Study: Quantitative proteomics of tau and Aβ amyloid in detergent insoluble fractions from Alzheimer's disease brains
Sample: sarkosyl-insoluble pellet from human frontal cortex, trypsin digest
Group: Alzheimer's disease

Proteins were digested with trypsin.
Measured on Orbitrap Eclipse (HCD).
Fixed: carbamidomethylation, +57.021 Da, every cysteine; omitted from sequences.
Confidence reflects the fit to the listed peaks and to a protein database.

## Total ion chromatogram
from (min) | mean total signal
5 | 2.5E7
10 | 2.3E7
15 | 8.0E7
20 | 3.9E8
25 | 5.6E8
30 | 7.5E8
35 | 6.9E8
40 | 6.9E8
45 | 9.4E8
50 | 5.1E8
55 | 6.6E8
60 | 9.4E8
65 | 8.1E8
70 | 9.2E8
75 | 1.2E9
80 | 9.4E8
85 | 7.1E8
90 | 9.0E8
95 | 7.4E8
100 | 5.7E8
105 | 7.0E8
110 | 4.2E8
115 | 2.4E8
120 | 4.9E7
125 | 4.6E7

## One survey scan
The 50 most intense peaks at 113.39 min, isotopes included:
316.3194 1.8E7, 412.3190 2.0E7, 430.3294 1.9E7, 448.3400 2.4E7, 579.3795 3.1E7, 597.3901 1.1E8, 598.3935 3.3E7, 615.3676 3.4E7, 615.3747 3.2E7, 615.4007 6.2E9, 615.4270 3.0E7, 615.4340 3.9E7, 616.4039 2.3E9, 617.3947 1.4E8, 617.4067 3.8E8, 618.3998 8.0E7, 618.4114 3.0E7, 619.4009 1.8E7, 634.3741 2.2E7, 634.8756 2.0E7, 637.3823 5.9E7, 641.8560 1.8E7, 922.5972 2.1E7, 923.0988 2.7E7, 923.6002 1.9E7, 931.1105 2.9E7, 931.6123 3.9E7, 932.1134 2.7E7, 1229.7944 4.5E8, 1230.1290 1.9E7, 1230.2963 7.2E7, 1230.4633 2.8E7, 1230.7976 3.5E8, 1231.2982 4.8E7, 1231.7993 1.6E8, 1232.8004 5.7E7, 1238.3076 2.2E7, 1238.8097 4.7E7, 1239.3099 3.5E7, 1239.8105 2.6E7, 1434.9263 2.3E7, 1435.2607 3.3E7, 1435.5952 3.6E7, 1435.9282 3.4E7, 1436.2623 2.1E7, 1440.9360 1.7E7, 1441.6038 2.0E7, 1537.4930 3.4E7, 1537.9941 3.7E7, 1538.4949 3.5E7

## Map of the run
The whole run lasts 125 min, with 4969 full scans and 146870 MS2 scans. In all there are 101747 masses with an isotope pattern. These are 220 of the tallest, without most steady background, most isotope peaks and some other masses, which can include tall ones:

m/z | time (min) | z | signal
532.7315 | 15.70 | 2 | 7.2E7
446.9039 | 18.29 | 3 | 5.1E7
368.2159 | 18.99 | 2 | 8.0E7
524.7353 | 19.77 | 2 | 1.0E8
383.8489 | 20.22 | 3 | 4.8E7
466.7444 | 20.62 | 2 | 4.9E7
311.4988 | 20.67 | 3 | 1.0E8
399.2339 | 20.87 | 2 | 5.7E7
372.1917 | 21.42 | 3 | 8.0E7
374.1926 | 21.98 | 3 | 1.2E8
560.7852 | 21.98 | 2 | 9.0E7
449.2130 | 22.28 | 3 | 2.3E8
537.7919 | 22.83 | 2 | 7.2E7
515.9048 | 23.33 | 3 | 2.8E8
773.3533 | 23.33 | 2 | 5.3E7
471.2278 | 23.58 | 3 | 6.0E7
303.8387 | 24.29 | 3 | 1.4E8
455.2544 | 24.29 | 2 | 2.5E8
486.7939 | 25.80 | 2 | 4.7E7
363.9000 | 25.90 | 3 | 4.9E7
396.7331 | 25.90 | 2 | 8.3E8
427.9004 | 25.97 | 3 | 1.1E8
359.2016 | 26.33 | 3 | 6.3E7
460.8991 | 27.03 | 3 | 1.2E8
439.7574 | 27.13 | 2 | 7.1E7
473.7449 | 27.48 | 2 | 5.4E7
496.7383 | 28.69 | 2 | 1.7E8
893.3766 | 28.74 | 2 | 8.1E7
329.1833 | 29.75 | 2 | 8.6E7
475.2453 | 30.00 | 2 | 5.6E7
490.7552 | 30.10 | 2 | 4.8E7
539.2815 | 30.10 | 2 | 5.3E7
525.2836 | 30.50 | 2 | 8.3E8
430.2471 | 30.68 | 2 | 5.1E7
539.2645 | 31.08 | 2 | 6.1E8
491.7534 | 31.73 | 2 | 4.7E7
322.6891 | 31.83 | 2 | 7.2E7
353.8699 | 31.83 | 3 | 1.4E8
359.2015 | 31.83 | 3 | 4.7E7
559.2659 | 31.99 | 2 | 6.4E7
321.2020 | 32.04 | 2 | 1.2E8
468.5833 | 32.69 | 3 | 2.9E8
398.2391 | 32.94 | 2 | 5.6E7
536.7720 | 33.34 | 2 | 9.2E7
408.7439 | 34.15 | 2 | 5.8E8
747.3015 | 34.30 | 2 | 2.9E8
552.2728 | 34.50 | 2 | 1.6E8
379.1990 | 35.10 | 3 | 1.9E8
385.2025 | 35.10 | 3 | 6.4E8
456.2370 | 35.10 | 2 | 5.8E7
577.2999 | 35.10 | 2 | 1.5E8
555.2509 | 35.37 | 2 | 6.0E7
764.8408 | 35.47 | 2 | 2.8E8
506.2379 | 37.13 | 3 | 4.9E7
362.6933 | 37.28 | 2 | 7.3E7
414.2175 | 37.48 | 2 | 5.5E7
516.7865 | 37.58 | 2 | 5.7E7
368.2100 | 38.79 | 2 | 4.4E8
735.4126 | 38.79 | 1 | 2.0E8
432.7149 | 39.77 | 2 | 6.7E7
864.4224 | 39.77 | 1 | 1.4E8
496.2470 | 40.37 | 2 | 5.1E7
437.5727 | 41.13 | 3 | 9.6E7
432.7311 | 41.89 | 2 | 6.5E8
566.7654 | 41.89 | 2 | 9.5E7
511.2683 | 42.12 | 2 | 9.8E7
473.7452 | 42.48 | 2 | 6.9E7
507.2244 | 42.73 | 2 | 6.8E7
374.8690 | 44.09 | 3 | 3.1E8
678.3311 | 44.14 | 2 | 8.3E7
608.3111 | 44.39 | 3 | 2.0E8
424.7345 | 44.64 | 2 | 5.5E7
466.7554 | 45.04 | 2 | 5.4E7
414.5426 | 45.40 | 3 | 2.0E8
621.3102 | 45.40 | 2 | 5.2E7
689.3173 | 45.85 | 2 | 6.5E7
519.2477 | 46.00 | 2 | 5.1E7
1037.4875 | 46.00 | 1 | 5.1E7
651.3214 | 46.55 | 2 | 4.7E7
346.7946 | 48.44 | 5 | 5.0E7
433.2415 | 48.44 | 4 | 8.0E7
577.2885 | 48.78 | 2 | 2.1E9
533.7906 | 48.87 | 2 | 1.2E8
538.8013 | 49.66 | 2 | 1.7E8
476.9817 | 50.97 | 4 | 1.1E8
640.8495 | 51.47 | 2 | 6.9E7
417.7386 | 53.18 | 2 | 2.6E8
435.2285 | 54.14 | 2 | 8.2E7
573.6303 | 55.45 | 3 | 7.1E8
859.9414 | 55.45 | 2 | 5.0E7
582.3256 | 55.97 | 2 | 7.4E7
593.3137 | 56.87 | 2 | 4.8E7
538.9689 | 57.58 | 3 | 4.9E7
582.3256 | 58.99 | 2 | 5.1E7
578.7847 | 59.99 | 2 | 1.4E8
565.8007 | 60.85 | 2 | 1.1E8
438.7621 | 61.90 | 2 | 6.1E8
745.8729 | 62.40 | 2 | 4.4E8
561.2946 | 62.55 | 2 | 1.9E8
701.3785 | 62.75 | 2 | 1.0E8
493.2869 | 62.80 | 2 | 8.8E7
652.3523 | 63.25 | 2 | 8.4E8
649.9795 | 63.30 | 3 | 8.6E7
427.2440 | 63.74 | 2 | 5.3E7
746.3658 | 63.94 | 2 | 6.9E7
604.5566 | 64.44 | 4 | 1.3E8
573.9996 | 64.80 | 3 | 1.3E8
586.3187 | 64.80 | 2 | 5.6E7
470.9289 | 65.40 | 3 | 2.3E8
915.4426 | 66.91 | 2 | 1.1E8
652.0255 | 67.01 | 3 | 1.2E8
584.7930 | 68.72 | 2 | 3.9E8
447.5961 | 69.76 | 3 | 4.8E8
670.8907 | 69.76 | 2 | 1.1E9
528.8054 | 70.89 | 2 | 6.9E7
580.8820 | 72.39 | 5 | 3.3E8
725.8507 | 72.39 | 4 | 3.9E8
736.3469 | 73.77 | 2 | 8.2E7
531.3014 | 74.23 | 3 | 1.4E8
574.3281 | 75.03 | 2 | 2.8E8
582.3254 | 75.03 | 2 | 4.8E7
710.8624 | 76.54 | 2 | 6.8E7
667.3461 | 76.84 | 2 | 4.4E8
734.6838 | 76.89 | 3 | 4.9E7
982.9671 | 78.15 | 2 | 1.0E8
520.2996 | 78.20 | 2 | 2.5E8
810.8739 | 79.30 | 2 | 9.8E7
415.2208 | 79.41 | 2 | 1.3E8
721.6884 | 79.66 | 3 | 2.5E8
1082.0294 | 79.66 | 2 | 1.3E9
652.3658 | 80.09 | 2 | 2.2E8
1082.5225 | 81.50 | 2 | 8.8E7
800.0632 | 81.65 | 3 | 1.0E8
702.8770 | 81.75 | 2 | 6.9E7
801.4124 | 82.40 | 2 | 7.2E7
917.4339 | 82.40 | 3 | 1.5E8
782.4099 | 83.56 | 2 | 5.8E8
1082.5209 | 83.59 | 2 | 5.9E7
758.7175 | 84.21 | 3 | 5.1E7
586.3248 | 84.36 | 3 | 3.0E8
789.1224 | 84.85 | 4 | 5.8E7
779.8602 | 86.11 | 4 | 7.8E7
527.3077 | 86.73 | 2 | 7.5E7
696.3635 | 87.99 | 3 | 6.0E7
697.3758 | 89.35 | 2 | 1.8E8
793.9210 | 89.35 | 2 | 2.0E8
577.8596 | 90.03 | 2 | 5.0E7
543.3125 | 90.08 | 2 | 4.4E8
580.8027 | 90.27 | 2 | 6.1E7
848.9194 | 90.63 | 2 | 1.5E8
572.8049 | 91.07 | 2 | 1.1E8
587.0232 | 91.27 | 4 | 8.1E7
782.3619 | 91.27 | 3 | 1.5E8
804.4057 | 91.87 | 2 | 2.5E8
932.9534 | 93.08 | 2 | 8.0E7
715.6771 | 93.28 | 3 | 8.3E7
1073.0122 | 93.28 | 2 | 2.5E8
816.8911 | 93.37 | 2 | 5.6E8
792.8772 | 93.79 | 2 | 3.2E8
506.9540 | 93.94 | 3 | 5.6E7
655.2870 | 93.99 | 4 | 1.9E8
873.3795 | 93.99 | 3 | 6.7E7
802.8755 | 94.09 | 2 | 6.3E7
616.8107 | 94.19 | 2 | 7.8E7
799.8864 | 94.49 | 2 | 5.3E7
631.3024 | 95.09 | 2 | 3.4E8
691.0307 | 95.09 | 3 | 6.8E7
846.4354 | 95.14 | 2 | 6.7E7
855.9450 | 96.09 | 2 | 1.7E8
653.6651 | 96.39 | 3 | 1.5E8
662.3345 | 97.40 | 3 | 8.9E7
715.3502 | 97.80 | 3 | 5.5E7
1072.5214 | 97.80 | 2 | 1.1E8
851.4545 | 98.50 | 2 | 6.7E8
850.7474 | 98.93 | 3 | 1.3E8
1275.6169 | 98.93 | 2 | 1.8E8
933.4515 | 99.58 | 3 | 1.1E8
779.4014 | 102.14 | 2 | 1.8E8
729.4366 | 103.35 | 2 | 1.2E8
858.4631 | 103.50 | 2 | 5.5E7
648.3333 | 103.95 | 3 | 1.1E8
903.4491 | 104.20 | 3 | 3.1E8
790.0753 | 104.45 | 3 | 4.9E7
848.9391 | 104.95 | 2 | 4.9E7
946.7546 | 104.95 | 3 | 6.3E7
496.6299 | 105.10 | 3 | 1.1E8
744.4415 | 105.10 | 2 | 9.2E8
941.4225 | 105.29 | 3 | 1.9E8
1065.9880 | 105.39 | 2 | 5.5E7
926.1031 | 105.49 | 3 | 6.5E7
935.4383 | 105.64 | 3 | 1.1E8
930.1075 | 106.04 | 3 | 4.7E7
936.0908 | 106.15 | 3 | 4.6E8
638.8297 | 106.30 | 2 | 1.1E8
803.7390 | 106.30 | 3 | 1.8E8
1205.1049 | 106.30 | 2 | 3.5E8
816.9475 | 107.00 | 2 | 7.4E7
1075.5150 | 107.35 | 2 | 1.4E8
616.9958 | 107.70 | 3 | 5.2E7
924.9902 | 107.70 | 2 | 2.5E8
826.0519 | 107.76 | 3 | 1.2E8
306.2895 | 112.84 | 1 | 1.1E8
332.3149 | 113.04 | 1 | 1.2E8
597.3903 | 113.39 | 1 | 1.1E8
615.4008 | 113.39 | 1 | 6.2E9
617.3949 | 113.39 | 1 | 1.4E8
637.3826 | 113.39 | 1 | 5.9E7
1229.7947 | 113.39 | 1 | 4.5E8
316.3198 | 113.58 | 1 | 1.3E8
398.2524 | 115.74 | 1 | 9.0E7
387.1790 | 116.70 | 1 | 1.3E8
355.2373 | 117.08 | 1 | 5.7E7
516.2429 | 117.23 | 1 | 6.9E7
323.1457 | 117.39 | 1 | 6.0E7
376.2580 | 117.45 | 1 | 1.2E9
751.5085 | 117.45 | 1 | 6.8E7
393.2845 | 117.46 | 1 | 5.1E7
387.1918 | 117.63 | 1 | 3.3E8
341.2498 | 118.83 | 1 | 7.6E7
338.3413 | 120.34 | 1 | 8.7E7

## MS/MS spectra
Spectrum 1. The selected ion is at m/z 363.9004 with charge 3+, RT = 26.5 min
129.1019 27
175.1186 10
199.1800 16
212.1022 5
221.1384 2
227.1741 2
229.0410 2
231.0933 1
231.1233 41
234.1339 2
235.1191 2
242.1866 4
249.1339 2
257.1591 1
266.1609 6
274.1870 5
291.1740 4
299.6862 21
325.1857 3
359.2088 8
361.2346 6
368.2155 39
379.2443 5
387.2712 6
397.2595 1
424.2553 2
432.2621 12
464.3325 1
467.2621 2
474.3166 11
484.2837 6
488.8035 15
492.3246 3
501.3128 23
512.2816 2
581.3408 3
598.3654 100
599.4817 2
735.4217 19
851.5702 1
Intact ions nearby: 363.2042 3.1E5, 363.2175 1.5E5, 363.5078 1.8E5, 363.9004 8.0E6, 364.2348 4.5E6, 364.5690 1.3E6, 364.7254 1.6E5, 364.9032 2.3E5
Top hit: LLKHPNIVR
How sure: 99%
From: Calcium/calmodulin-dependent protein kinase type II subunit alpha (CAMK2A, Q9UQM7) (or a close relative)
Interpreted peaks: {"y1": 175.1186, "a2": 199.1800, "internal PN": 212.1022, "b2": 227.1741, "internal HP": 235.1191, "internal LK": 242.1866, "y2-NH3": 257.1591, "internal KH": 266.1609, "y2": 274.1870, "y5-NH3++": 291.1740, "y5++": 299.6862, "internal PNI": 325.1857, "y6++": 368.2155, "internal LKH": 379.2443, "y3": 387.2712, "internal PNIV": 424.2553, "y7++": 432.2621, "a4": 464.3325, "b4-H2O": 474.3166, "y4-NH3": 484.2837, "y8++": 488.8035, "b4": 492.3246, "y4": 501.3128, "y5-NH3": 581.3408, "y5": 598.3654, "y6": 735.4217}

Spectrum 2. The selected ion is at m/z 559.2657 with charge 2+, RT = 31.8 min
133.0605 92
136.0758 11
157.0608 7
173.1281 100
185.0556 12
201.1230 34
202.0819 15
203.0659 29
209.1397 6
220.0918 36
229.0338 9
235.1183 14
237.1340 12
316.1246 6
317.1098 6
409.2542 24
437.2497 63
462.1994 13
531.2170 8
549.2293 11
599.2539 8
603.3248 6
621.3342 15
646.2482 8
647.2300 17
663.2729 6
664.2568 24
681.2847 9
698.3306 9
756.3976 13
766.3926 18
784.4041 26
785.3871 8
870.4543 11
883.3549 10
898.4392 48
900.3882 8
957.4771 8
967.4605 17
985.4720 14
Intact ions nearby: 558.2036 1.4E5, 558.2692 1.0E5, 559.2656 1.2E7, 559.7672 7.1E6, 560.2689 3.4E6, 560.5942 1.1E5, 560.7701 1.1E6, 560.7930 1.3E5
Top hit: SIVHPSYNSN
How sure: 99%
From: Serine protease 1 (PRSS1, P00760, Bos taurus), a common contaminant
Interpreted peaks: {"y1": 133.0605, "immonium Y": 136.0758, "a2": 173.1281, "b2": 201.1230, "y2-H2O": 202.0819, "y2-NH3": 203.0659, "internal VH-CO": 209.1397, "y2": 220.0918, "internal HP": 235.1183, "internal VH": 237.1340, "y3-H2O": 316.1246, "y3-NH3": 317.1098, "a4": 409.2542, "b4": 437.2497, "internal PSYN": 462.1994, "internal PSYNS": 549.2293, "b6-H2O": 603.3248, "b6": 621.3342, "y6-H2O": 663.2729, "y6-NH3": 664.2568, "y6": 681.2847, "a7": 756.3976, "b7-H2O": 766.3926, "b7": 784.4041, "b8": 898.4392, "y8-NH3": 900.3882, "a9": 957.4771, "b9-H2O": 967.4605, "b9": 985.4720}

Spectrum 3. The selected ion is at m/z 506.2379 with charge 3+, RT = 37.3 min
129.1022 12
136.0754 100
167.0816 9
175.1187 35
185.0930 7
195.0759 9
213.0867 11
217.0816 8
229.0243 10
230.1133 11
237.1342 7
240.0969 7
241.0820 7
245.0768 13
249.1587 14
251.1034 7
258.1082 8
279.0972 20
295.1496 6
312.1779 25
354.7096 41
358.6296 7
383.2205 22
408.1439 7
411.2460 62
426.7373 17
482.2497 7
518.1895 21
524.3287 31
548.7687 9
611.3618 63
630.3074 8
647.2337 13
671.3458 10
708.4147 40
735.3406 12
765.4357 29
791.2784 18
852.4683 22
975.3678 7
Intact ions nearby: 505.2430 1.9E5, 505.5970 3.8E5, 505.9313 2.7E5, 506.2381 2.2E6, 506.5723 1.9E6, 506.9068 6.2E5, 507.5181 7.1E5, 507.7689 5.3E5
Top hit: QEYDESGPSIVHR
How sure: 99%
From: Actin, cytoplasmic 2 (ACTG1, P63261) (or a close relative)
Interpreted peaks: {"immonium Y": 136.0754, "internal PS-H2O": 167.0816, "y1": 175.1187, "internal PS": 185.0930, "internal ES": 217.0816, "a2": 230.1133, "internal VH": 237.1342, "b2-H2O": 240.0969, "b2-NH3": 241.0820, "internal DE": 245.0768, "internal YD-CO": 251.1034, "b2": 258.1082, "internal YD": 279.0972, "y2-NH3": 295.1496, "y2": 312.1779, "y6++": 354.7096, "y7++": 383.2205, "y3": 411.2460, "y8++": 426.7373, "y9-H2O++": 482.2497, "b4-H2O": 518.1895, "y4": 524.3287, "y10++": 548.7687, "y5": 611.3618, "y11++": 630.3074, "b5-H2O": 647.2337, "y6": 708.4147, "y7": 765.4357, "b7-H2O": 791.2784, "y8": 852.4683, "b9-H2O": 975.3678}

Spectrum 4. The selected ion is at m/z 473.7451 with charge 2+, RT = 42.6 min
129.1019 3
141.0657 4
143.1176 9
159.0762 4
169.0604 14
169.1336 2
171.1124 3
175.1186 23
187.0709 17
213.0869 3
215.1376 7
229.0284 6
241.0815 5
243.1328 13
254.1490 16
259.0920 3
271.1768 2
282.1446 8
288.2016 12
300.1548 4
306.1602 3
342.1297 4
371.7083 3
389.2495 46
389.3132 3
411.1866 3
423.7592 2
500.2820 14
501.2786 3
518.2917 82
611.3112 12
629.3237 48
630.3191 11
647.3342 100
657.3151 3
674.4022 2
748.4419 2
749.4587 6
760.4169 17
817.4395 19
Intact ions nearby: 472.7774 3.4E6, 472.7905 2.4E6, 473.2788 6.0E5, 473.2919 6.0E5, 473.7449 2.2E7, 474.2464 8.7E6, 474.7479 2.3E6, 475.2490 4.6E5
Top hit: EGLEETLR
How sure: 99%
From: Neurofilament light polypeptide (NEFL, P07196)
Interpreted peaks: {"internal GL-CO": 143.1176, "a2": 159.0762, "b2-H2O": 169.0604, "internal GL": 171.1124, "y1": 175.1186, "b2": 187.0709, "internal TL": 215.1376, "internal EE-H2O": 241.0815, "internal LE": 243.1328, "internal EE": 259.0920, "y2-NH3": 271.1768, "b3-H2O": 282.1446, "y2": 288.2016, "b3": 300.1548, "y6-H2O++": 371.7083, "y3": 389.2495, "b4-H2O": 411.1866, "y4-H2O": 500.2820, "y4": 518.2917, "y5-H2O": 629.3237, "y5": 647.3342, "y6": 760.4169, "y7": 817.4395}

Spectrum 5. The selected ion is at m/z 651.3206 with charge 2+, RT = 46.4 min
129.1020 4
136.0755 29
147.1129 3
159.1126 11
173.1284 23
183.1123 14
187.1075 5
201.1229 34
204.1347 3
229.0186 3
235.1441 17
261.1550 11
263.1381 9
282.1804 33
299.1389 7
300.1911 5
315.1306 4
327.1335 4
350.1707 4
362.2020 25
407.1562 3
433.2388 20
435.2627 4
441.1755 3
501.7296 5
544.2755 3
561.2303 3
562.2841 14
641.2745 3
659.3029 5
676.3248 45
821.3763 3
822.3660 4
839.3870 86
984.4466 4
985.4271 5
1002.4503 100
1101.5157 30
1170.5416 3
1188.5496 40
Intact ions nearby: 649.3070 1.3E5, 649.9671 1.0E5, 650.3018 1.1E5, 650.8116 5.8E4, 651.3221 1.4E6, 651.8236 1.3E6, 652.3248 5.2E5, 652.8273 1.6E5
Top hit: ISVYYNEATGGK
How sure: 99%
From: Tubulin beta chain (TUBB, P07437)
Interpreted peaks: {"y1-H2O": 129.1020, "immonium Y": 136.0755, "y1": 147.1129, "a2": 173.1284, "b2-H2O": 183.1123, "y2-NH3": 187.1075, "b2": 201.1229, "y2": 204.1347, "internal VY-CO": 235.1441, "y3": 261.1550, "internal VY": 263.1381, "b3-H2O": 282.1804, "internal YY-CO": 299.1389, "b3": 300.1911, "internal NEA": 315.1306, "internal YY": 327.1335, "internal SVY": 350.1707, "y4": 362.2020, "internal YNE": 407.1562, "y5": 433.2388, "internal YYN": 441.1755, "y9++": 501.7296, "y6-H2O": 544.2755, "y6": 562.2841, "y7-NH3": 659.3029, "y7": 676.3248, "y8-H2O": 821.3763, "y8-NH3": 822.3660, "y8": 839.3870, "y9-H2O": 984.4466, "y9-NH3": 985.4271, "y9": 1002.4503, "y10": 1101.5157, "y11-H2O": 1170.5416, "y11": 1188.5496}

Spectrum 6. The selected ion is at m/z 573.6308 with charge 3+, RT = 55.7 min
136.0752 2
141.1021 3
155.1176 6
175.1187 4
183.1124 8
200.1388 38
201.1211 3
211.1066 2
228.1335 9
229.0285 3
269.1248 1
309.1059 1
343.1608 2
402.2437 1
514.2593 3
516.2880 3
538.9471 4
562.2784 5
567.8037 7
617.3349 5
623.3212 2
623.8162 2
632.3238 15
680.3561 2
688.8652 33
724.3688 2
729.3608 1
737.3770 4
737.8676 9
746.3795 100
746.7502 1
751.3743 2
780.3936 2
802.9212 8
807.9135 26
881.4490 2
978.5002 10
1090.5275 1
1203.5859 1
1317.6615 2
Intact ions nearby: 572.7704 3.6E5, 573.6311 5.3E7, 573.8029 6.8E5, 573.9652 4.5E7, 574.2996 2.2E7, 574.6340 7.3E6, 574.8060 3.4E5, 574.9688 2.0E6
Top hit: NLDIERPTYTNLNR
How sure: 99%
From: Tubulin alpha-1B chain (TUBA1B, P68363) (or a close relative)
Interpreted peaks: {"immonium Y": 136.0752, "y1": 175.1187, "a2": 200.1388, "b2-NH3": 211.1066, "b2": 228.1335, "b3": 343.1608, "y3": 402.2437, "internal DIER": 514.2593, "y4": 516.2880, "y9++": 567.8037, "y5": 617.3349, "y10-H2O++": 623.3212, "y10-NH3++": 623.8162, "y10++": 632.3238, "y11-NH3++": 680.3561, "y11++": 688.8652, "y12-H2O++": 737.3770, "y12-NH3++": 737.8676, "y12++": 746.3795, "y6": 780.3936, "y13++": 802.9212, "y7": 881.4490, "y8": 978.5002}

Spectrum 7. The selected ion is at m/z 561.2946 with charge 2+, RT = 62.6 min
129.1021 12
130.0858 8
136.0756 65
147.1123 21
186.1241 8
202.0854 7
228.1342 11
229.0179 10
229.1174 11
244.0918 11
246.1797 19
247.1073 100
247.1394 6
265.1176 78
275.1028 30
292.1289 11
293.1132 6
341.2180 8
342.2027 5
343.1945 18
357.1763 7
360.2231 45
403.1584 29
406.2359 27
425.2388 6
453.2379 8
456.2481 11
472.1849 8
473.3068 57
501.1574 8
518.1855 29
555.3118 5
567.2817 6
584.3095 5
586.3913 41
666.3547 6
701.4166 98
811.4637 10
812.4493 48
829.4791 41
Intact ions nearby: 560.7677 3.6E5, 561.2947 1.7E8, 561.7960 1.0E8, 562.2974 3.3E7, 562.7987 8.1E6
Top hit: EYQDLLNVK
How sure: 99%
From: Neurofilament medium polypeptide (NEFM, P07197) (or a close relative)
Interpreted peaks: {"y1-H2O": 129.1021, "y1-NH3": 130.0858, "immonium Y": 136.0756, "y1": 147.1123, "internal LN": 228.1342, "internal DL": 229.1174, "internal QD": 244.0918, "y2": 246.1797, "a2": 265.1176, "b2-H2O": 275.1028, "internal YQ": 292.1289, "b2": 293.1132, "internal LLN": 341.2180, "y6-H2O++": 342.2027, "y3-NH3": 343.1945, "internal QDL": 357.1763, "y3": 360.2231, "b3-H2O": 403.1584, "y7-H2O++": 406.2359, "y4": 473.3068, "b4-H2O": 518.1855, "y5": 586.3913, "y6": 701.4166, "y7-H2O": 811.4637, "y7-NH3": 812.4493, "y7": 829.4791}

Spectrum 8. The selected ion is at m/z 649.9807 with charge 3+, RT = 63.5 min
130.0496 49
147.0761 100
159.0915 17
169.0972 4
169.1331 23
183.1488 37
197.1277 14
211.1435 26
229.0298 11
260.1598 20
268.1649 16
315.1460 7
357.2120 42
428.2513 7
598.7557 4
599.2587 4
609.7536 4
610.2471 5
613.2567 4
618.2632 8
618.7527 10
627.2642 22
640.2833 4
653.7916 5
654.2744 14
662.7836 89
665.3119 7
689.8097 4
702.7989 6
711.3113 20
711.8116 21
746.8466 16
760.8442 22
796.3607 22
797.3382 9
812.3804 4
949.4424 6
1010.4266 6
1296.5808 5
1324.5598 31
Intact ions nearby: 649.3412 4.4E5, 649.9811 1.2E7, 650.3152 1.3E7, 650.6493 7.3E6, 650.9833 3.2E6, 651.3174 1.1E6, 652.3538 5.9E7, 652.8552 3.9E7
Top hit: WQNVHFHCSGAPVAPLQ
How sure: 99%
From: Calcium/calmodulin-dependent protein kinase type II subunit beta (CAMK2B, Q13554)
Interpreted peaks: {"y1-NH3": 130.0496, "y1": 147.0761, "immonium W": 159.0915, "internal AP": 169.0972, "internal PV-CO": 169.1331, "internal PL-CO": 183.1488, "internal PV": 197.1277, "internal PL": 211.1435, "y2": 260.1598, "internal APV": 268.1649, "b2": 315.1460, "y3": 357.2120, "y4": 428.2513, "b9++": 598.7557, "b9++ isotope": 599.2587, "b10-H2O++": 618.2632, "b10-NH3++": 618.7527, "b10++": 627.2642, "b11-NH3++": 654.2744, "b11++": 662.7836, "b5": 665.3119, "b12-NH3++": 702.7989, "b12++": 711.3113, "b12++ isotope": 711.8116, "b13++": 760.8442, "b14++": 796.3607, "b6": 812.3804, "b7": 949.4424, "b11": 1324.5598}

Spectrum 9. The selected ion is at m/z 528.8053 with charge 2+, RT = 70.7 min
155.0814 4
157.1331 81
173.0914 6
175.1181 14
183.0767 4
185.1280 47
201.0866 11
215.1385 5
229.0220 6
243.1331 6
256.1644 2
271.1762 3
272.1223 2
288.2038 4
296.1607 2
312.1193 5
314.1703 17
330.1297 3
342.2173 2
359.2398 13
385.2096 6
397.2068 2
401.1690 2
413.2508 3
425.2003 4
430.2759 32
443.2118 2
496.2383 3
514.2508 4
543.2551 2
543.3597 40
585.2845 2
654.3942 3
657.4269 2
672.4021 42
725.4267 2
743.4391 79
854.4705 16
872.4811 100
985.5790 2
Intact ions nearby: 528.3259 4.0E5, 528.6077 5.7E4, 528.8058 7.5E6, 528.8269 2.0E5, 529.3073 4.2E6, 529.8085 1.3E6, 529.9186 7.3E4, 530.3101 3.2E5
Top hit: ALEAELAALR
How sure: 99%
From: Alpha-internexin (INA, Q16352)
Interpreted peaks: {"a2": 157.1331, "internal EA-CO": 173.0914, "y1": 175.1181, "internal EA-H2O": 183.0767, "b2": 185.1280, "internal EA": 201.0866, "internal LE-CO": 215.1385, "internal LE": 243.1331, "internal LAA": 256.1644, "y2-NH3": 271.1762, "y2": 288.2038, "b3-H2O": 296.1607, "internal EAE-H2O": 312.1193, "b3": 314.1703, "internal EAE": 330.1297, "y3": 359.2398, "b4": 385.2096, "y4-NH3": 413.2508, "y4": 430.2759, "internal LEAE": 443.2118, "b5-H2O": 496.2383, "b5": 514.2508, "y5": 543.3597, "y6-H2O": 654.3942, "y6": 672.4021, "y7-H2O": 725.4267, "y7": 743.4391, "y8-H2O": 854.4705, "y8": 872.4811}

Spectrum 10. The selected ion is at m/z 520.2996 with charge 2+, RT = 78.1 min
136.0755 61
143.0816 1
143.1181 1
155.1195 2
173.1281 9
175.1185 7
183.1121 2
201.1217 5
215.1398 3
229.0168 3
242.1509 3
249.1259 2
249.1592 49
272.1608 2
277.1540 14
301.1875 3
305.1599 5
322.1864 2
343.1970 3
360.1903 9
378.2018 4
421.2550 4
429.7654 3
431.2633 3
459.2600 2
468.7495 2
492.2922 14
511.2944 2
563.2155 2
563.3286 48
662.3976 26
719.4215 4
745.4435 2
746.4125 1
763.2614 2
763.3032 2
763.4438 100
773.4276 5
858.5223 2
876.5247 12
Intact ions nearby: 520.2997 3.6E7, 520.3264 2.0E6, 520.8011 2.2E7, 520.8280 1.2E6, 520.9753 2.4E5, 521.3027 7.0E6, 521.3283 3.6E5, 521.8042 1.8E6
Top hit: YLTVAAVFR
How sure: 99%
From: Tubulin beta-4A chain (TUBB4A, P04350) (or a close relative)
Interpreted peaks: {"immonium Y": 136.0755, "internal AA": 143.0816, "internal TV-CO": 173.1281, "y1": 175.1185, "internal TV-H2O": 183.1121, "internal TV": 201.1217, "internal LT": 215.1398, "internal VAA": 242.1509, "a2": 249.1592, "internal TVA": 272.1608, "b2": 277.1540, "y2-NH3": 305.1599, "y2": 322.1864, "internal TVAA": 343.1970, "b3-H2O": 360.1903, "b3": 378.2018, "y3": 421.2550, "y8-H2O++": 429.7654, "b4-H2O": 459.2600, "y4": 492.2922, "p-H2O++": 511.2944, "y5": 563.3286, "y6": 662.3976, "y7-NH3": 746.4125, "y7": 763.4438, "y8-H2O": 858.5223, "y8": 876.5247}

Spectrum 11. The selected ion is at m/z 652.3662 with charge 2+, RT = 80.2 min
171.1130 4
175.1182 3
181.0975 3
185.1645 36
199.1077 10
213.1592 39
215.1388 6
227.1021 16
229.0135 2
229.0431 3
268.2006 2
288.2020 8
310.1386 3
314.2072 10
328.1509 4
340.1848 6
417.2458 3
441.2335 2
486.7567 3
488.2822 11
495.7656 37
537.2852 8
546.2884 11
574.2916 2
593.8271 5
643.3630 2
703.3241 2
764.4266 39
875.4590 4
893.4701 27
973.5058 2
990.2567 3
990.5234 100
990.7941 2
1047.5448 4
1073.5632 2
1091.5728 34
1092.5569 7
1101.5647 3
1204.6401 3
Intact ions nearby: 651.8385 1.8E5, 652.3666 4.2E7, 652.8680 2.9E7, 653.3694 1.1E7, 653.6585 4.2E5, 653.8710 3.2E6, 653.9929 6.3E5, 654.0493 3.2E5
Top hit: VLTPELYAELR
How sure: 99%
From: Creatine kinase B-type (CKB, P12277)
Interpreted peaks: {"internal TP-CO": 171.1130, "y1": 175.1182, "internal TP-H2O": 181.0975, "a2": 185.1645, "internal TP": 199.1077, "b2": 213.1592, "internal LT": 215.1388, "internal PE": 227.1021, "y2": 288.2020, "internal TPE-H2O": 310.1386, "b3": 314.2072, "internal TPE": 328.1509, "internal PEL": 340.1848, "y3": 417.2458, "internal LTPE": 441.2335, "y8-H2O++": 486.7567, "y4": 488.2822, "y8++": 495.7656, "y9-H2O++": 537.2852, "y9++": 546.2884, "y10-H2O++": 593.8271, "p-H2O++": 643.3630, "internal PELYAE": 703.3241, "y6": 764.4266, "y7-H2O": 875.4590, "y7": 893.4701, "y8": 990.5234, "y9-H2O": 1073.5632, "y9": 1091.5728}

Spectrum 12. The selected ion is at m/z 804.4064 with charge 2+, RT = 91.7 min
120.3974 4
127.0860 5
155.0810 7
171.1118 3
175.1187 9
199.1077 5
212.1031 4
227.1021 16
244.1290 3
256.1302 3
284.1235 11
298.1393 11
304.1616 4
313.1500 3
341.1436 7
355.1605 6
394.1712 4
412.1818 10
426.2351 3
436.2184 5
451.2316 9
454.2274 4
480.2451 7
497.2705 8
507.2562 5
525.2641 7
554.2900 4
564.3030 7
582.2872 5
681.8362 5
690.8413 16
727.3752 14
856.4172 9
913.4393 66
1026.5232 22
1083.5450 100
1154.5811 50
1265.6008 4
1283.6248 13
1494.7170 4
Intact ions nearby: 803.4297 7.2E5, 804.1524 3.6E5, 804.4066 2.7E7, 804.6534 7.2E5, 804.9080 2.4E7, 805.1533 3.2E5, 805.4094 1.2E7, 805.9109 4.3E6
Top hit: LGGPEAGLGEYLFER
How sure: 99%
From: Ferritin light chain (FTL, P02792)
Interpreted peaks: {"internal GP-CO": 127.0860, "internal GP": 155.0810, "b2": 171.1118, "y1": 175.1187, "internal PE-CO": 199.1077, "internal GGP": 212.1031, "internal PE": 227.1021, "internal GPE": 284.1235, "internal PEA": 298.1393, "y2": 304.1616, "internal GGPE": 341.1436, "internal GPEA": 355.1605, "a5": 426.2351, "b5-H2O": 436.2184, "y3": 451.2316, "b5": 454.2274, "a6": 497.2705, "b6-H2O": 507.2562, "b6": 525.2641, "a7": 554.2900, "b7": 582.2872, "y12-H2O++": 681.8362, "y12++": 690.8413, "y5": 727.3752, "y6": 856.4172, "y7": 913.4393, "y8": 1026.5232, "y9": 1083.5450, "y10": 1154.5811, "y11": 1283.6248, "y14": 1494.7170}

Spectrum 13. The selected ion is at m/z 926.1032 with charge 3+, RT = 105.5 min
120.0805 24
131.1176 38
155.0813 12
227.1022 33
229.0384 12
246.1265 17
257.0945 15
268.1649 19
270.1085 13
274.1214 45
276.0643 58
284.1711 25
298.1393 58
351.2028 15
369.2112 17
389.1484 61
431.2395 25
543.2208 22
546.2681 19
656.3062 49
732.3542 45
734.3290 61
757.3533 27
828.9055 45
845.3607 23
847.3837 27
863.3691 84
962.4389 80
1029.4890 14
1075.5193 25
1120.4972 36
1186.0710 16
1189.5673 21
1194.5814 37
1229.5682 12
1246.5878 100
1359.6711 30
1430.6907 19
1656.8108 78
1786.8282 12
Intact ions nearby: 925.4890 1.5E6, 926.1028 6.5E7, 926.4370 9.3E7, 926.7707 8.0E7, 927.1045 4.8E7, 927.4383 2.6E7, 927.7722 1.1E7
Top hit: ICDPGLTSFEPEALGNLVEGMDFHK
How sure: 99%
From: Calcium/calmodulin-dependent protein kinase type II subunit gamma (CAMK2G, Q13555)
Interpreted peaks: {"immonium F": 120.0805, "internal PG": 155.0813, "internal EP": 227.1022, "a2": 246.1265, "internal PGL": 268.1649, "internal DPG": 270.1085, "b2": 274.1214, "internal CD": 276.0643, "y2": 284.1711, "internal PEA": 298.1393, "internal PGLT": 369.2112, "b3": 389.1484, "y3": 431.2395, "b5": 543.2208, "y4": 546.2681, "b6": 656.3062, "y6": 734.3290, "b7": 757.3533, "y15++": 828.9055, "y7-H2O": 845.3607, "y7": 863.3691, "y8": 962.4389, "y9": 1075.5193, "b10": 1120.4972, "y22-NH3++": 1186.0710, "y10": 1189.5673, "y22++": 1194.5814, "y11-NH3": 1229.5682, "y11": 1246.5878, "y12": 1359.6711, "y15": 1656.8108}

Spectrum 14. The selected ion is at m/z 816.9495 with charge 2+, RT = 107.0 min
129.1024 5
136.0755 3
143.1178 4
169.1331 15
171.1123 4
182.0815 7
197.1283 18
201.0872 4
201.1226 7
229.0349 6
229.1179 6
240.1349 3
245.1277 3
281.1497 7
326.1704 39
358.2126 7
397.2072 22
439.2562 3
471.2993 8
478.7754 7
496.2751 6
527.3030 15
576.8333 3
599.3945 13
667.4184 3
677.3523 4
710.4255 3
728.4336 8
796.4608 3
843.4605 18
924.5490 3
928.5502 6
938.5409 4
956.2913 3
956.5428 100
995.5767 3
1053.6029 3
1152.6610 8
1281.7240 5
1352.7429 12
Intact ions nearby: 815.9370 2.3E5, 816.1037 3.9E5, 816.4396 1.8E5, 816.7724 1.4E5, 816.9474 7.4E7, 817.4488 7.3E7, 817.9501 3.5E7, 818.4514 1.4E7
Top hit: DLEKPFLLPVEAVY
How sure: 99%
From: Elongation factor Tu, mitochondrial (TUFM, P49411)
Interpreted peaks: {"immonium Y": 136.0755, "internal AV-CO": 143.1178, "internal PV-CO": 169.1331, "internal AV": 171.1123, "y1": 182.0815, "internal PV": 197.1283, "internal EA": 201.0872, "a2": 201.1226, "b2": 229.1179, "internal PF": 245.1277, "y2": 281.1497, "internal PVE": 326.1704, "internal PFL": 358.2126, "internal PVEA": 397.2072, "internal LPVE": 439.2562, "internal PFLL": 471.2993, "b8++": 478.7754, "internal PVEAV": 496.2751, "b9++": 527.3030, "b10++": 576.8333, "internal PFLLPV": 667.4184, "y6": 677.3523, "b7": 843.4605, "a8": 928.5502, "b8-H2O": 938.5409, "b8": 956.5428, "b9": 1053.6029, "b10": 1152.6610, "b12": 1352.7429}

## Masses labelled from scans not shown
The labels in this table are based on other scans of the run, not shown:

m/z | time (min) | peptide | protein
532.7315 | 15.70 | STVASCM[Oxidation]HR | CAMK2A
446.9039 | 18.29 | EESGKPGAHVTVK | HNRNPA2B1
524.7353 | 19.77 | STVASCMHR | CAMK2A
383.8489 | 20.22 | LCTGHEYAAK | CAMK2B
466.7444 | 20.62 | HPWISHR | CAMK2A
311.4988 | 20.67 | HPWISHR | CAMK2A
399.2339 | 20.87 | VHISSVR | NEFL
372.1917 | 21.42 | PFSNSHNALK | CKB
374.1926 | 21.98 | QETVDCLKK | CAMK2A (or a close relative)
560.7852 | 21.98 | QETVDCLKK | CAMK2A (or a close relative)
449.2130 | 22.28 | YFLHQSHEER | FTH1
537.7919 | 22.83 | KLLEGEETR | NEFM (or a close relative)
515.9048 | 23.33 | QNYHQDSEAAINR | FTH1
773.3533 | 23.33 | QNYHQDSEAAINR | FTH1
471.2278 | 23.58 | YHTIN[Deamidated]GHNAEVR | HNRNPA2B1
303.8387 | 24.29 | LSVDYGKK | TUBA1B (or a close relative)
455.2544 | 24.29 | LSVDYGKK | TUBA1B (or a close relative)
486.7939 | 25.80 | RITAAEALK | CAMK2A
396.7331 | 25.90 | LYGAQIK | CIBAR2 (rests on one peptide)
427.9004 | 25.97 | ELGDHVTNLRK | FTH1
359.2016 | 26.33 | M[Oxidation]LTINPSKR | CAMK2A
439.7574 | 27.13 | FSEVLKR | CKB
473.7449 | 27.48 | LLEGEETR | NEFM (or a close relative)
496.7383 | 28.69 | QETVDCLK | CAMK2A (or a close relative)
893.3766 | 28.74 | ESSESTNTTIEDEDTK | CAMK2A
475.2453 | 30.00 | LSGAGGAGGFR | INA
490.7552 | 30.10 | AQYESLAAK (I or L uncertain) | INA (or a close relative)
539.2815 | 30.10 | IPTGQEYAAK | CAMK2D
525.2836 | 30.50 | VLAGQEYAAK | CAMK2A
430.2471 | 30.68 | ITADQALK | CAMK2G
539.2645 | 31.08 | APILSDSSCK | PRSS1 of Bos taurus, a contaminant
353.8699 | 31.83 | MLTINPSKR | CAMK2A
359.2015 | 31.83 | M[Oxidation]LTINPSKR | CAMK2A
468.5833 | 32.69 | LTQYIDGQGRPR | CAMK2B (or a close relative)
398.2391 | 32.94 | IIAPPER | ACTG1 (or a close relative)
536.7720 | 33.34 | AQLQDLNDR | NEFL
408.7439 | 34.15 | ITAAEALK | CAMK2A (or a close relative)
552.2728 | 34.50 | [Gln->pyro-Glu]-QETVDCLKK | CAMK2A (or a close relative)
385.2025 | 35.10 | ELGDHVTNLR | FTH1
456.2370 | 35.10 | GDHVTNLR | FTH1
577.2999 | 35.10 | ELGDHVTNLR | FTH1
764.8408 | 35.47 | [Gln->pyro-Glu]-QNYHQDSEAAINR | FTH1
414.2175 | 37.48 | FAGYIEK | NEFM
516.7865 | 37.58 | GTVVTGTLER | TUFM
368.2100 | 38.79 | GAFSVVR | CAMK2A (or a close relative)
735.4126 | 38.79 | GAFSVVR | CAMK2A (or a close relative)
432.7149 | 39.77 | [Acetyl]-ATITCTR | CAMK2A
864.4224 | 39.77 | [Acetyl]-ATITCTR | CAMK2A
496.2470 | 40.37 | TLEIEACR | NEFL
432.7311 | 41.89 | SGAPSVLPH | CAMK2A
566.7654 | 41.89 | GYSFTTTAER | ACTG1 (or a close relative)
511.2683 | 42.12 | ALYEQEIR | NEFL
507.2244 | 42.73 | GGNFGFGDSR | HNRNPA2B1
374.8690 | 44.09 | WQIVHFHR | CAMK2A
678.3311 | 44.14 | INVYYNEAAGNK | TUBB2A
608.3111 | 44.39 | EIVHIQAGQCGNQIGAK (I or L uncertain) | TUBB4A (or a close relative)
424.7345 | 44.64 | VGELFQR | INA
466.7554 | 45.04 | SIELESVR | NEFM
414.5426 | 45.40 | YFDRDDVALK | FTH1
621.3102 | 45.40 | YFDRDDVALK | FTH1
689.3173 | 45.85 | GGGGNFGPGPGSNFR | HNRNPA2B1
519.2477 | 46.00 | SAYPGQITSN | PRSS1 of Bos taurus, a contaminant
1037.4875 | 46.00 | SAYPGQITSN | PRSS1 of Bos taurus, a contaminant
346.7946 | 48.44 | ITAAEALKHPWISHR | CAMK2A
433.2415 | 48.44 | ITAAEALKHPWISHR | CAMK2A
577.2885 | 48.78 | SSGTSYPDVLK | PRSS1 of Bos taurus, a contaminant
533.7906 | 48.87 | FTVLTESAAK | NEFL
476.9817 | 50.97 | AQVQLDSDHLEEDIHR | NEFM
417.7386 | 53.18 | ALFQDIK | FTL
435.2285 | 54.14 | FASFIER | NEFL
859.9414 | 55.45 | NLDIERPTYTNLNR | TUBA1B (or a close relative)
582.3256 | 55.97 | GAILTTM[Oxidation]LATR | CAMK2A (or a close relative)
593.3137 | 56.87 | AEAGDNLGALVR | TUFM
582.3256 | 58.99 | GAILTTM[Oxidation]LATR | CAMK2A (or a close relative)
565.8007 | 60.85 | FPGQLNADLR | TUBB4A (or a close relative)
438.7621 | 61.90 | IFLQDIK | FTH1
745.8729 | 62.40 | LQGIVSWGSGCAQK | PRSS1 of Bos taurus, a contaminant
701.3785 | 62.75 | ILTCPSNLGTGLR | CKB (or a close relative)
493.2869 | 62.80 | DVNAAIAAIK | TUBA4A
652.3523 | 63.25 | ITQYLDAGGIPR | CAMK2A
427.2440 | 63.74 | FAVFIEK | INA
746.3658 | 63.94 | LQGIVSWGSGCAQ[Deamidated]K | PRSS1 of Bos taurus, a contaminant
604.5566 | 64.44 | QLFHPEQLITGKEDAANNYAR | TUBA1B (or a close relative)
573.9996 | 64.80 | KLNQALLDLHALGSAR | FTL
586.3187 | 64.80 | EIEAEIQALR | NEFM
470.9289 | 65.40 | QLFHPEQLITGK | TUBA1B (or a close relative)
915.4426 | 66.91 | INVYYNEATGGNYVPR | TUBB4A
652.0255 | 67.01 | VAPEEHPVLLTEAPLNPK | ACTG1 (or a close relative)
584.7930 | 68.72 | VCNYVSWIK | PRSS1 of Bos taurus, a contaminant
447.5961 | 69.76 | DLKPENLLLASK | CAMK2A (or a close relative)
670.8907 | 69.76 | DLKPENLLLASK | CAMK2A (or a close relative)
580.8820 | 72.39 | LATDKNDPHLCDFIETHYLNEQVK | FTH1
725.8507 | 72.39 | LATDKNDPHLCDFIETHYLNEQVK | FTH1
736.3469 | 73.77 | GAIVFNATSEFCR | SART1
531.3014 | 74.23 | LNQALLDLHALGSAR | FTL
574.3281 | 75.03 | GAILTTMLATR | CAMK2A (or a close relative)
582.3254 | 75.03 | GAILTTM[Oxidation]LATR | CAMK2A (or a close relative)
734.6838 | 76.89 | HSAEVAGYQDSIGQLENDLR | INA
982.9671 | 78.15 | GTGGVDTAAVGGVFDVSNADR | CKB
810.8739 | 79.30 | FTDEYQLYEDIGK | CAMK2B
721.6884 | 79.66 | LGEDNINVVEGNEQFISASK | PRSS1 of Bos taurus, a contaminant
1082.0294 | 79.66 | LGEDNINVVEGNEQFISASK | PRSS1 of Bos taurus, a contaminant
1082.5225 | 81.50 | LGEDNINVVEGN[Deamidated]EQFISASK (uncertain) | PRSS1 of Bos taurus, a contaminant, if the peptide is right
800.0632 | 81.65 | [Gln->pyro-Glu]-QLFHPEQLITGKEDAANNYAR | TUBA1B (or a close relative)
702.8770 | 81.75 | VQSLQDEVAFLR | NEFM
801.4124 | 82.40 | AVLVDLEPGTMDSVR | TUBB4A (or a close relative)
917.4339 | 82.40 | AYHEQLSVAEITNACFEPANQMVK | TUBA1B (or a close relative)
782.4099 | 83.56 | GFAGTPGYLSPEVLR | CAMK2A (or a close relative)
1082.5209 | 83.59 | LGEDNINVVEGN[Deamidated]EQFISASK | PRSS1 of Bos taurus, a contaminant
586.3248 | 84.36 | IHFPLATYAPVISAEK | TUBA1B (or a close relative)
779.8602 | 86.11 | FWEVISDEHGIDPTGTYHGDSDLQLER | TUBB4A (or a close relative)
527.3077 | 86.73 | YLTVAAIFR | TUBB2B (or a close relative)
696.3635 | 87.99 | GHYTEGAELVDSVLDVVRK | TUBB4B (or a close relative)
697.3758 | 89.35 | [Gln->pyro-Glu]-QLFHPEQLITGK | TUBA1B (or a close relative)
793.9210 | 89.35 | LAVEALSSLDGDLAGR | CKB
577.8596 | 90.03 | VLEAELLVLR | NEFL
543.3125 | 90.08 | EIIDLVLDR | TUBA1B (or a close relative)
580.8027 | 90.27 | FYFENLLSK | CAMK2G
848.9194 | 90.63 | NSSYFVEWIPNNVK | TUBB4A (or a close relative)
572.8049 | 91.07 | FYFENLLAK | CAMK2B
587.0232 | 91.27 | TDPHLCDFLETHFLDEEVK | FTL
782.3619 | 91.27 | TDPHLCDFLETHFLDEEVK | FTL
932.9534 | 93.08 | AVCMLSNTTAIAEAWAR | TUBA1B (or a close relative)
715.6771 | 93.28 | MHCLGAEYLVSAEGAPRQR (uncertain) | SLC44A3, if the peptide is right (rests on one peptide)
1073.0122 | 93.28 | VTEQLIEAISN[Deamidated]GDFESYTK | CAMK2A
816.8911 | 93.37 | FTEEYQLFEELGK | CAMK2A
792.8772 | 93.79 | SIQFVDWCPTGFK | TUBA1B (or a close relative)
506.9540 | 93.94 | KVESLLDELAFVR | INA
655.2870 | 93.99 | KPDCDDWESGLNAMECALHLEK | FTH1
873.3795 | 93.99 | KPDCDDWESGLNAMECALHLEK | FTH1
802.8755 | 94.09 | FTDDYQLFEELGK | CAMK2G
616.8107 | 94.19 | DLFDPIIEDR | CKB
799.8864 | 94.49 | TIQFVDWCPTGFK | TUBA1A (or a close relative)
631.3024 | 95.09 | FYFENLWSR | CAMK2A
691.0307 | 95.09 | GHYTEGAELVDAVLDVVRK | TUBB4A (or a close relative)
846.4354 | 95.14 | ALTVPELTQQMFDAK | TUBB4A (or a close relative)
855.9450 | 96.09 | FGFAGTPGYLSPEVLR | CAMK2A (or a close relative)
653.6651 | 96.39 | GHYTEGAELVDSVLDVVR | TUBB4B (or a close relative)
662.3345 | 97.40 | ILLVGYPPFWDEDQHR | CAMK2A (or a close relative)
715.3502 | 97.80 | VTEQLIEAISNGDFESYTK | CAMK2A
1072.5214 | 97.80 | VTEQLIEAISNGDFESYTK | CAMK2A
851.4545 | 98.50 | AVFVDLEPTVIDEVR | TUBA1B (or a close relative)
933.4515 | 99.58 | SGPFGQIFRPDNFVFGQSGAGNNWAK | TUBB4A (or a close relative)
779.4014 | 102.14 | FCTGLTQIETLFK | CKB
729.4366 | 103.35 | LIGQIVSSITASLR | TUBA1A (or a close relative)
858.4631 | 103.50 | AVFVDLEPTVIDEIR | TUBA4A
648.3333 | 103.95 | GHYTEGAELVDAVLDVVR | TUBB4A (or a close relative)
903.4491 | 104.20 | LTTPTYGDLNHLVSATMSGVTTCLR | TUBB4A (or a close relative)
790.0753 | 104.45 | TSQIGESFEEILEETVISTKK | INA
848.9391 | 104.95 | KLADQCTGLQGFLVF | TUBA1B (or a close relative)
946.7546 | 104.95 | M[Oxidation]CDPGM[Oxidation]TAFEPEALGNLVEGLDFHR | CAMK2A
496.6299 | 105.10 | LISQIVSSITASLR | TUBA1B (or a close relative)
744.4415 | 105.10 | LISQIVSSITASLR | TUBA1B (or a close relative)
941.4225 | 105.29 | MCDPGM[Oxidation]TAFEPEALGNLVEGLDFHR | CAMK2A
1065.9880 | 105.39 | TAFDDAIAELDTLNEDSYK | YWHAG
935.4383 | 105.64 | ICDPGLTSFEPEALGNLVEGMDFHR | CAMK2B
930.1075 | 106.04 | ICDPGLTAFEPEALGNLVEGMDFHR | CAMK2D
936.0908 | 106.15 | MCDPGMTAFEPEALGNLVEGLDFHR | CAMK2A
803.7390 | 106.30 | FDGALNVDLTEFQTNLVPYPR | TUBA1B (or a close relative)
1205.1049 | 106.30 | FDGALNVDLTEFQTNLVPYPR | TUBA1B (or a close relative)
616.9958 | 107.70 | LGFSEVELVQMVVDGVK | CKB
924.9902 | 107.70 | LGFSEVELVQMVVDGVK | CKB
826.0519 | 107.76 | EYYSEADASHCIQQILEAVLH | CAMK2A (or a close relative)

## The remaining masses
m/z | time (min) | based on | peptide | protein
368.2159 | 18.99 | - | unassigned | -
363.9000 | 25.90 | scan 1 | LLKHPNIVR | CAMK2A (or a close relative)
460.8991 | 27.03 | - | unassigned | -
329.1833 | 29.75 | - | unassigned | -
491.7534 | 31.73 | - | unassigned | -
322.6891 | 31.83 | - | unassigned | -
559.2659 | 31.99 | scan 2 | SIVHPSYNSN | PRSS1 of Bos taurus, a contaminant
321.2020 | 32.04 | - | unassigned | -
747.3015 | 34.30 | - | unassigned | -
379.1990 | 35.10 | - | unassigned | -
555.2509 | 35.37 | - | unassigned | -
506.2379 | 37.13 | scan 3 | QEYDESGPSIVHR | ACTG1 (or a close relative)
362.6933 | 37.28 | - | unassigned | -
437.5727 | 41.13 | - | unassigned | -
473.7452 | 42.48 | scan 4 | EGLEETLR | NEFL
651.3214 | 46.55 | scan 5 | ISVYYNEATGGK | TUBB
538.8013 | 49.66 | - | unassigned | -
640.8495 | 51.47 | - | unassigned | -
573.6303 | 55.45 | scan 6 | NLDIERPTYTNLNR | TUBA1B (or a close relative)
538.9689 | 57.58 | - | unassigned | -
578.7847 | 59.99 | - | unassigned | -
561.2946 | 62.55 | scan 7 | EYQDLLNVK | NEFM (or a close relative)
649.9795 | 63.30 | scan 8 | WQNVHFHCSGAPVAPLQ | CAMK2B
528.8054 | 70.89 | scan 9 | ALEAELAALR | INA
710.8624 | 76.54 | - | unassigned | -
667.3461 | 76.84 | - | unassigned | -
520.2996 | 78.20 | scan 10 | YLTVAAVFR | TUBB4A (or a close relative)
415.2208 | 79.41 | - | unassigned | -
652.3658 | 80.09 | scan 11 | VLTPELYAELR | CKB
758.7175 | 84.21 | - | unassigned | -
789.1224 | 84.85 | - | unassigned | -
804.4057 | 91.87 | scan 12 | LGGPEAGLGEYLFER | FTL
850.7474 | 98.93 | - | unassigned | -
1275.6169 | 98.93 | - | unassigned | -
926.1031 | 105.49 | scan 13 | ICDPGLTSFEPEALGNLVEGMDFHK | CAMK2G
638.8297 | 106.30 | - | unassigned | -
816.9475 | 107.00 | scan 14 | DLEKPFLLPVEAVY | TUFM
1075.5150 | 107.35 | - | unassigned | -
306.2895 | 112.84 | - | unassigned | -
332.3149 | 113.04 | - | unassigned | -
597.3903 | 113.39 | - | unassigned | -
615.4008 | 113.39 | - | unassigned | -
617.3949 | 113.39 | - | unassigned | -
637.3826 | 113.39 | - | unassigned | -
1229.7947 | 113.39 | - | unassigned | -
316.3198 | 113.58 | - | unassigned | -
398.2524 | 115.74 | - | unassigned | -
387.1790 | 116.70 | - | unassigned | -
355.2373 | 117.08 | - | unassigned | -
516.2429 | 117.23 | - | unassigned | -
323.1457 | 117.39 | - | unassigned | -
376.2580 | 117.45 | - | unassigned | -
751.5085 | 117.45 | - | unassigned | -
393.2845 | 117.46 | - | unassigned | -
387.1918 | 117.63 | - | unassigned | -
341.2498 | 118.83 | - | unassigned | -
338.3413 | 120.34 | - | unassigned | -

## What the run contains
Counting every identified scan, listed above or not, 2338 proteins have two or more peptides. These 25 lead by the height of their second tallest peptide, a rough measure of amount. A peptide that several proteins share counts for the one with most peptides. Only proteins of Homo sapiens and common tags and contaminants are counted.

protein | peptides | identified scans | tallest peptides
Serine protease 1 (PRSS1, P00760, Bos taurus), a common contaminant | 54 | 339 | 2.1E9 1.3E9 6.1E8
Calcium/calmodulin-dependent protein kinase type II subunit alpha (CAMK2A, Q9UQM7) | 122 | 1102 | 1.1E9 8.4E8 8.3E8
Tubulin alpha-1B chain (TUBA1B, P68363) (or a close relative) | 111 | 839 | 9.2E8 7.1E8 6.7E8
Ferritin heavy chain (FTH1, P02794) | 63 | 598 | 7.6E8 6.4E8 6.1E8
Tubulin beta-4A chain (TUBB4A, P04350) | 88 | 801 | 3.1E8 2.5E8 2.0E8
Ferritin light chain (FTL, P02792) | 22 | 198 | 2.6E8 2.5E8 1.5E8
Creatine kinase B-type (CKB, P12277) | 57 | 503 | 2.5E8 2.2E8 2.0E8
Calcium/calmodulin-dependent protein kinase type II subunit beta (CAMK2B, Q13554) | 57 | 362 | 2.9E8 1.1E8 1.1E8
Neurofilament medium polypeptide (NEFM, P07197) | 80 | 304 | 1.9E8 1.1E8 7.2E7
Neurofilament light polypeptide (NEFL, P07196) | 50 | 244 | 1.2E8 9.8E7 9.2E7
Actin, cytoplasmic 2 (ACTG1, P63261) | 38 | 265 | 1.2E8 9.5E7 9.1E7
Tubulin beta-4B chain (TUBB4B, P68371) | 11 | 87 | 1.5E8 9.3E7 6.0E7
Tubulin alpha-4A chain (TUBA4A, P68366) | 16 | 45 | 8.8E7 8.5E7 5.5E7
Heterogeneous nuclear ribonucleoproteins A2/B1 (HNRNPA2B1, P22626) | 39 | 289 | 7.8E7 6.8E7 6.5E7
Calcium/calmodulin-dependent protein kinase type II subunit gamma (CAMK2G, Q13555) | 26 | 119 | 6.5E7 6.3E7 6.1E7
Elongation factor Tu, mitochondrial (TUFM, P49411) | 51 | 231 | 7.4E7 5.7E7 4.8E7
Alpha-internexin (INA, Q16352) | 41 | 143 | 6.9E7 5.6E7 5.6E7
Tubulin alpha-1A chain (TUBA1A, Q71U36) (or a close relative) | 4 | 65 | 1.2E8 5.3E7 6.9E6
Calcium/calmodulin-dependent protein kinase type II subunit delta (CAMK2D, Q13557) | 20 | 117 | 5.3E7 4.7E7 4.7E7
14-3-3 protein gamma (YWHAG, P61981) | 24 | 86 | 5.5E7 4.5E7 3.9E7
Tubulin beta chain (TUBB, P07437) | 8 | 71 | 4.7E7 4.3E7 4.1E7
Heterogeneous nuclear ribonucleoprotein H2 (HNRNPH2, P55795) | 20 | 120 | 4.3E7 4.2E7 3.4E7
Dynamin-1 (DNM1, Q05193) | 82 | 276 | 4.4E7 4.1E7 3.3E7
Vesicle-fusing ATPase (NSF, P46459) | 79 | 254 | 3.9E7 3.1E7 3.0E7
Elongation factor 1-alpha 1 (EEF1A1, P68104) (or a close relative) | 32 | 112 | 5.3E7 3.0E7 3.0E7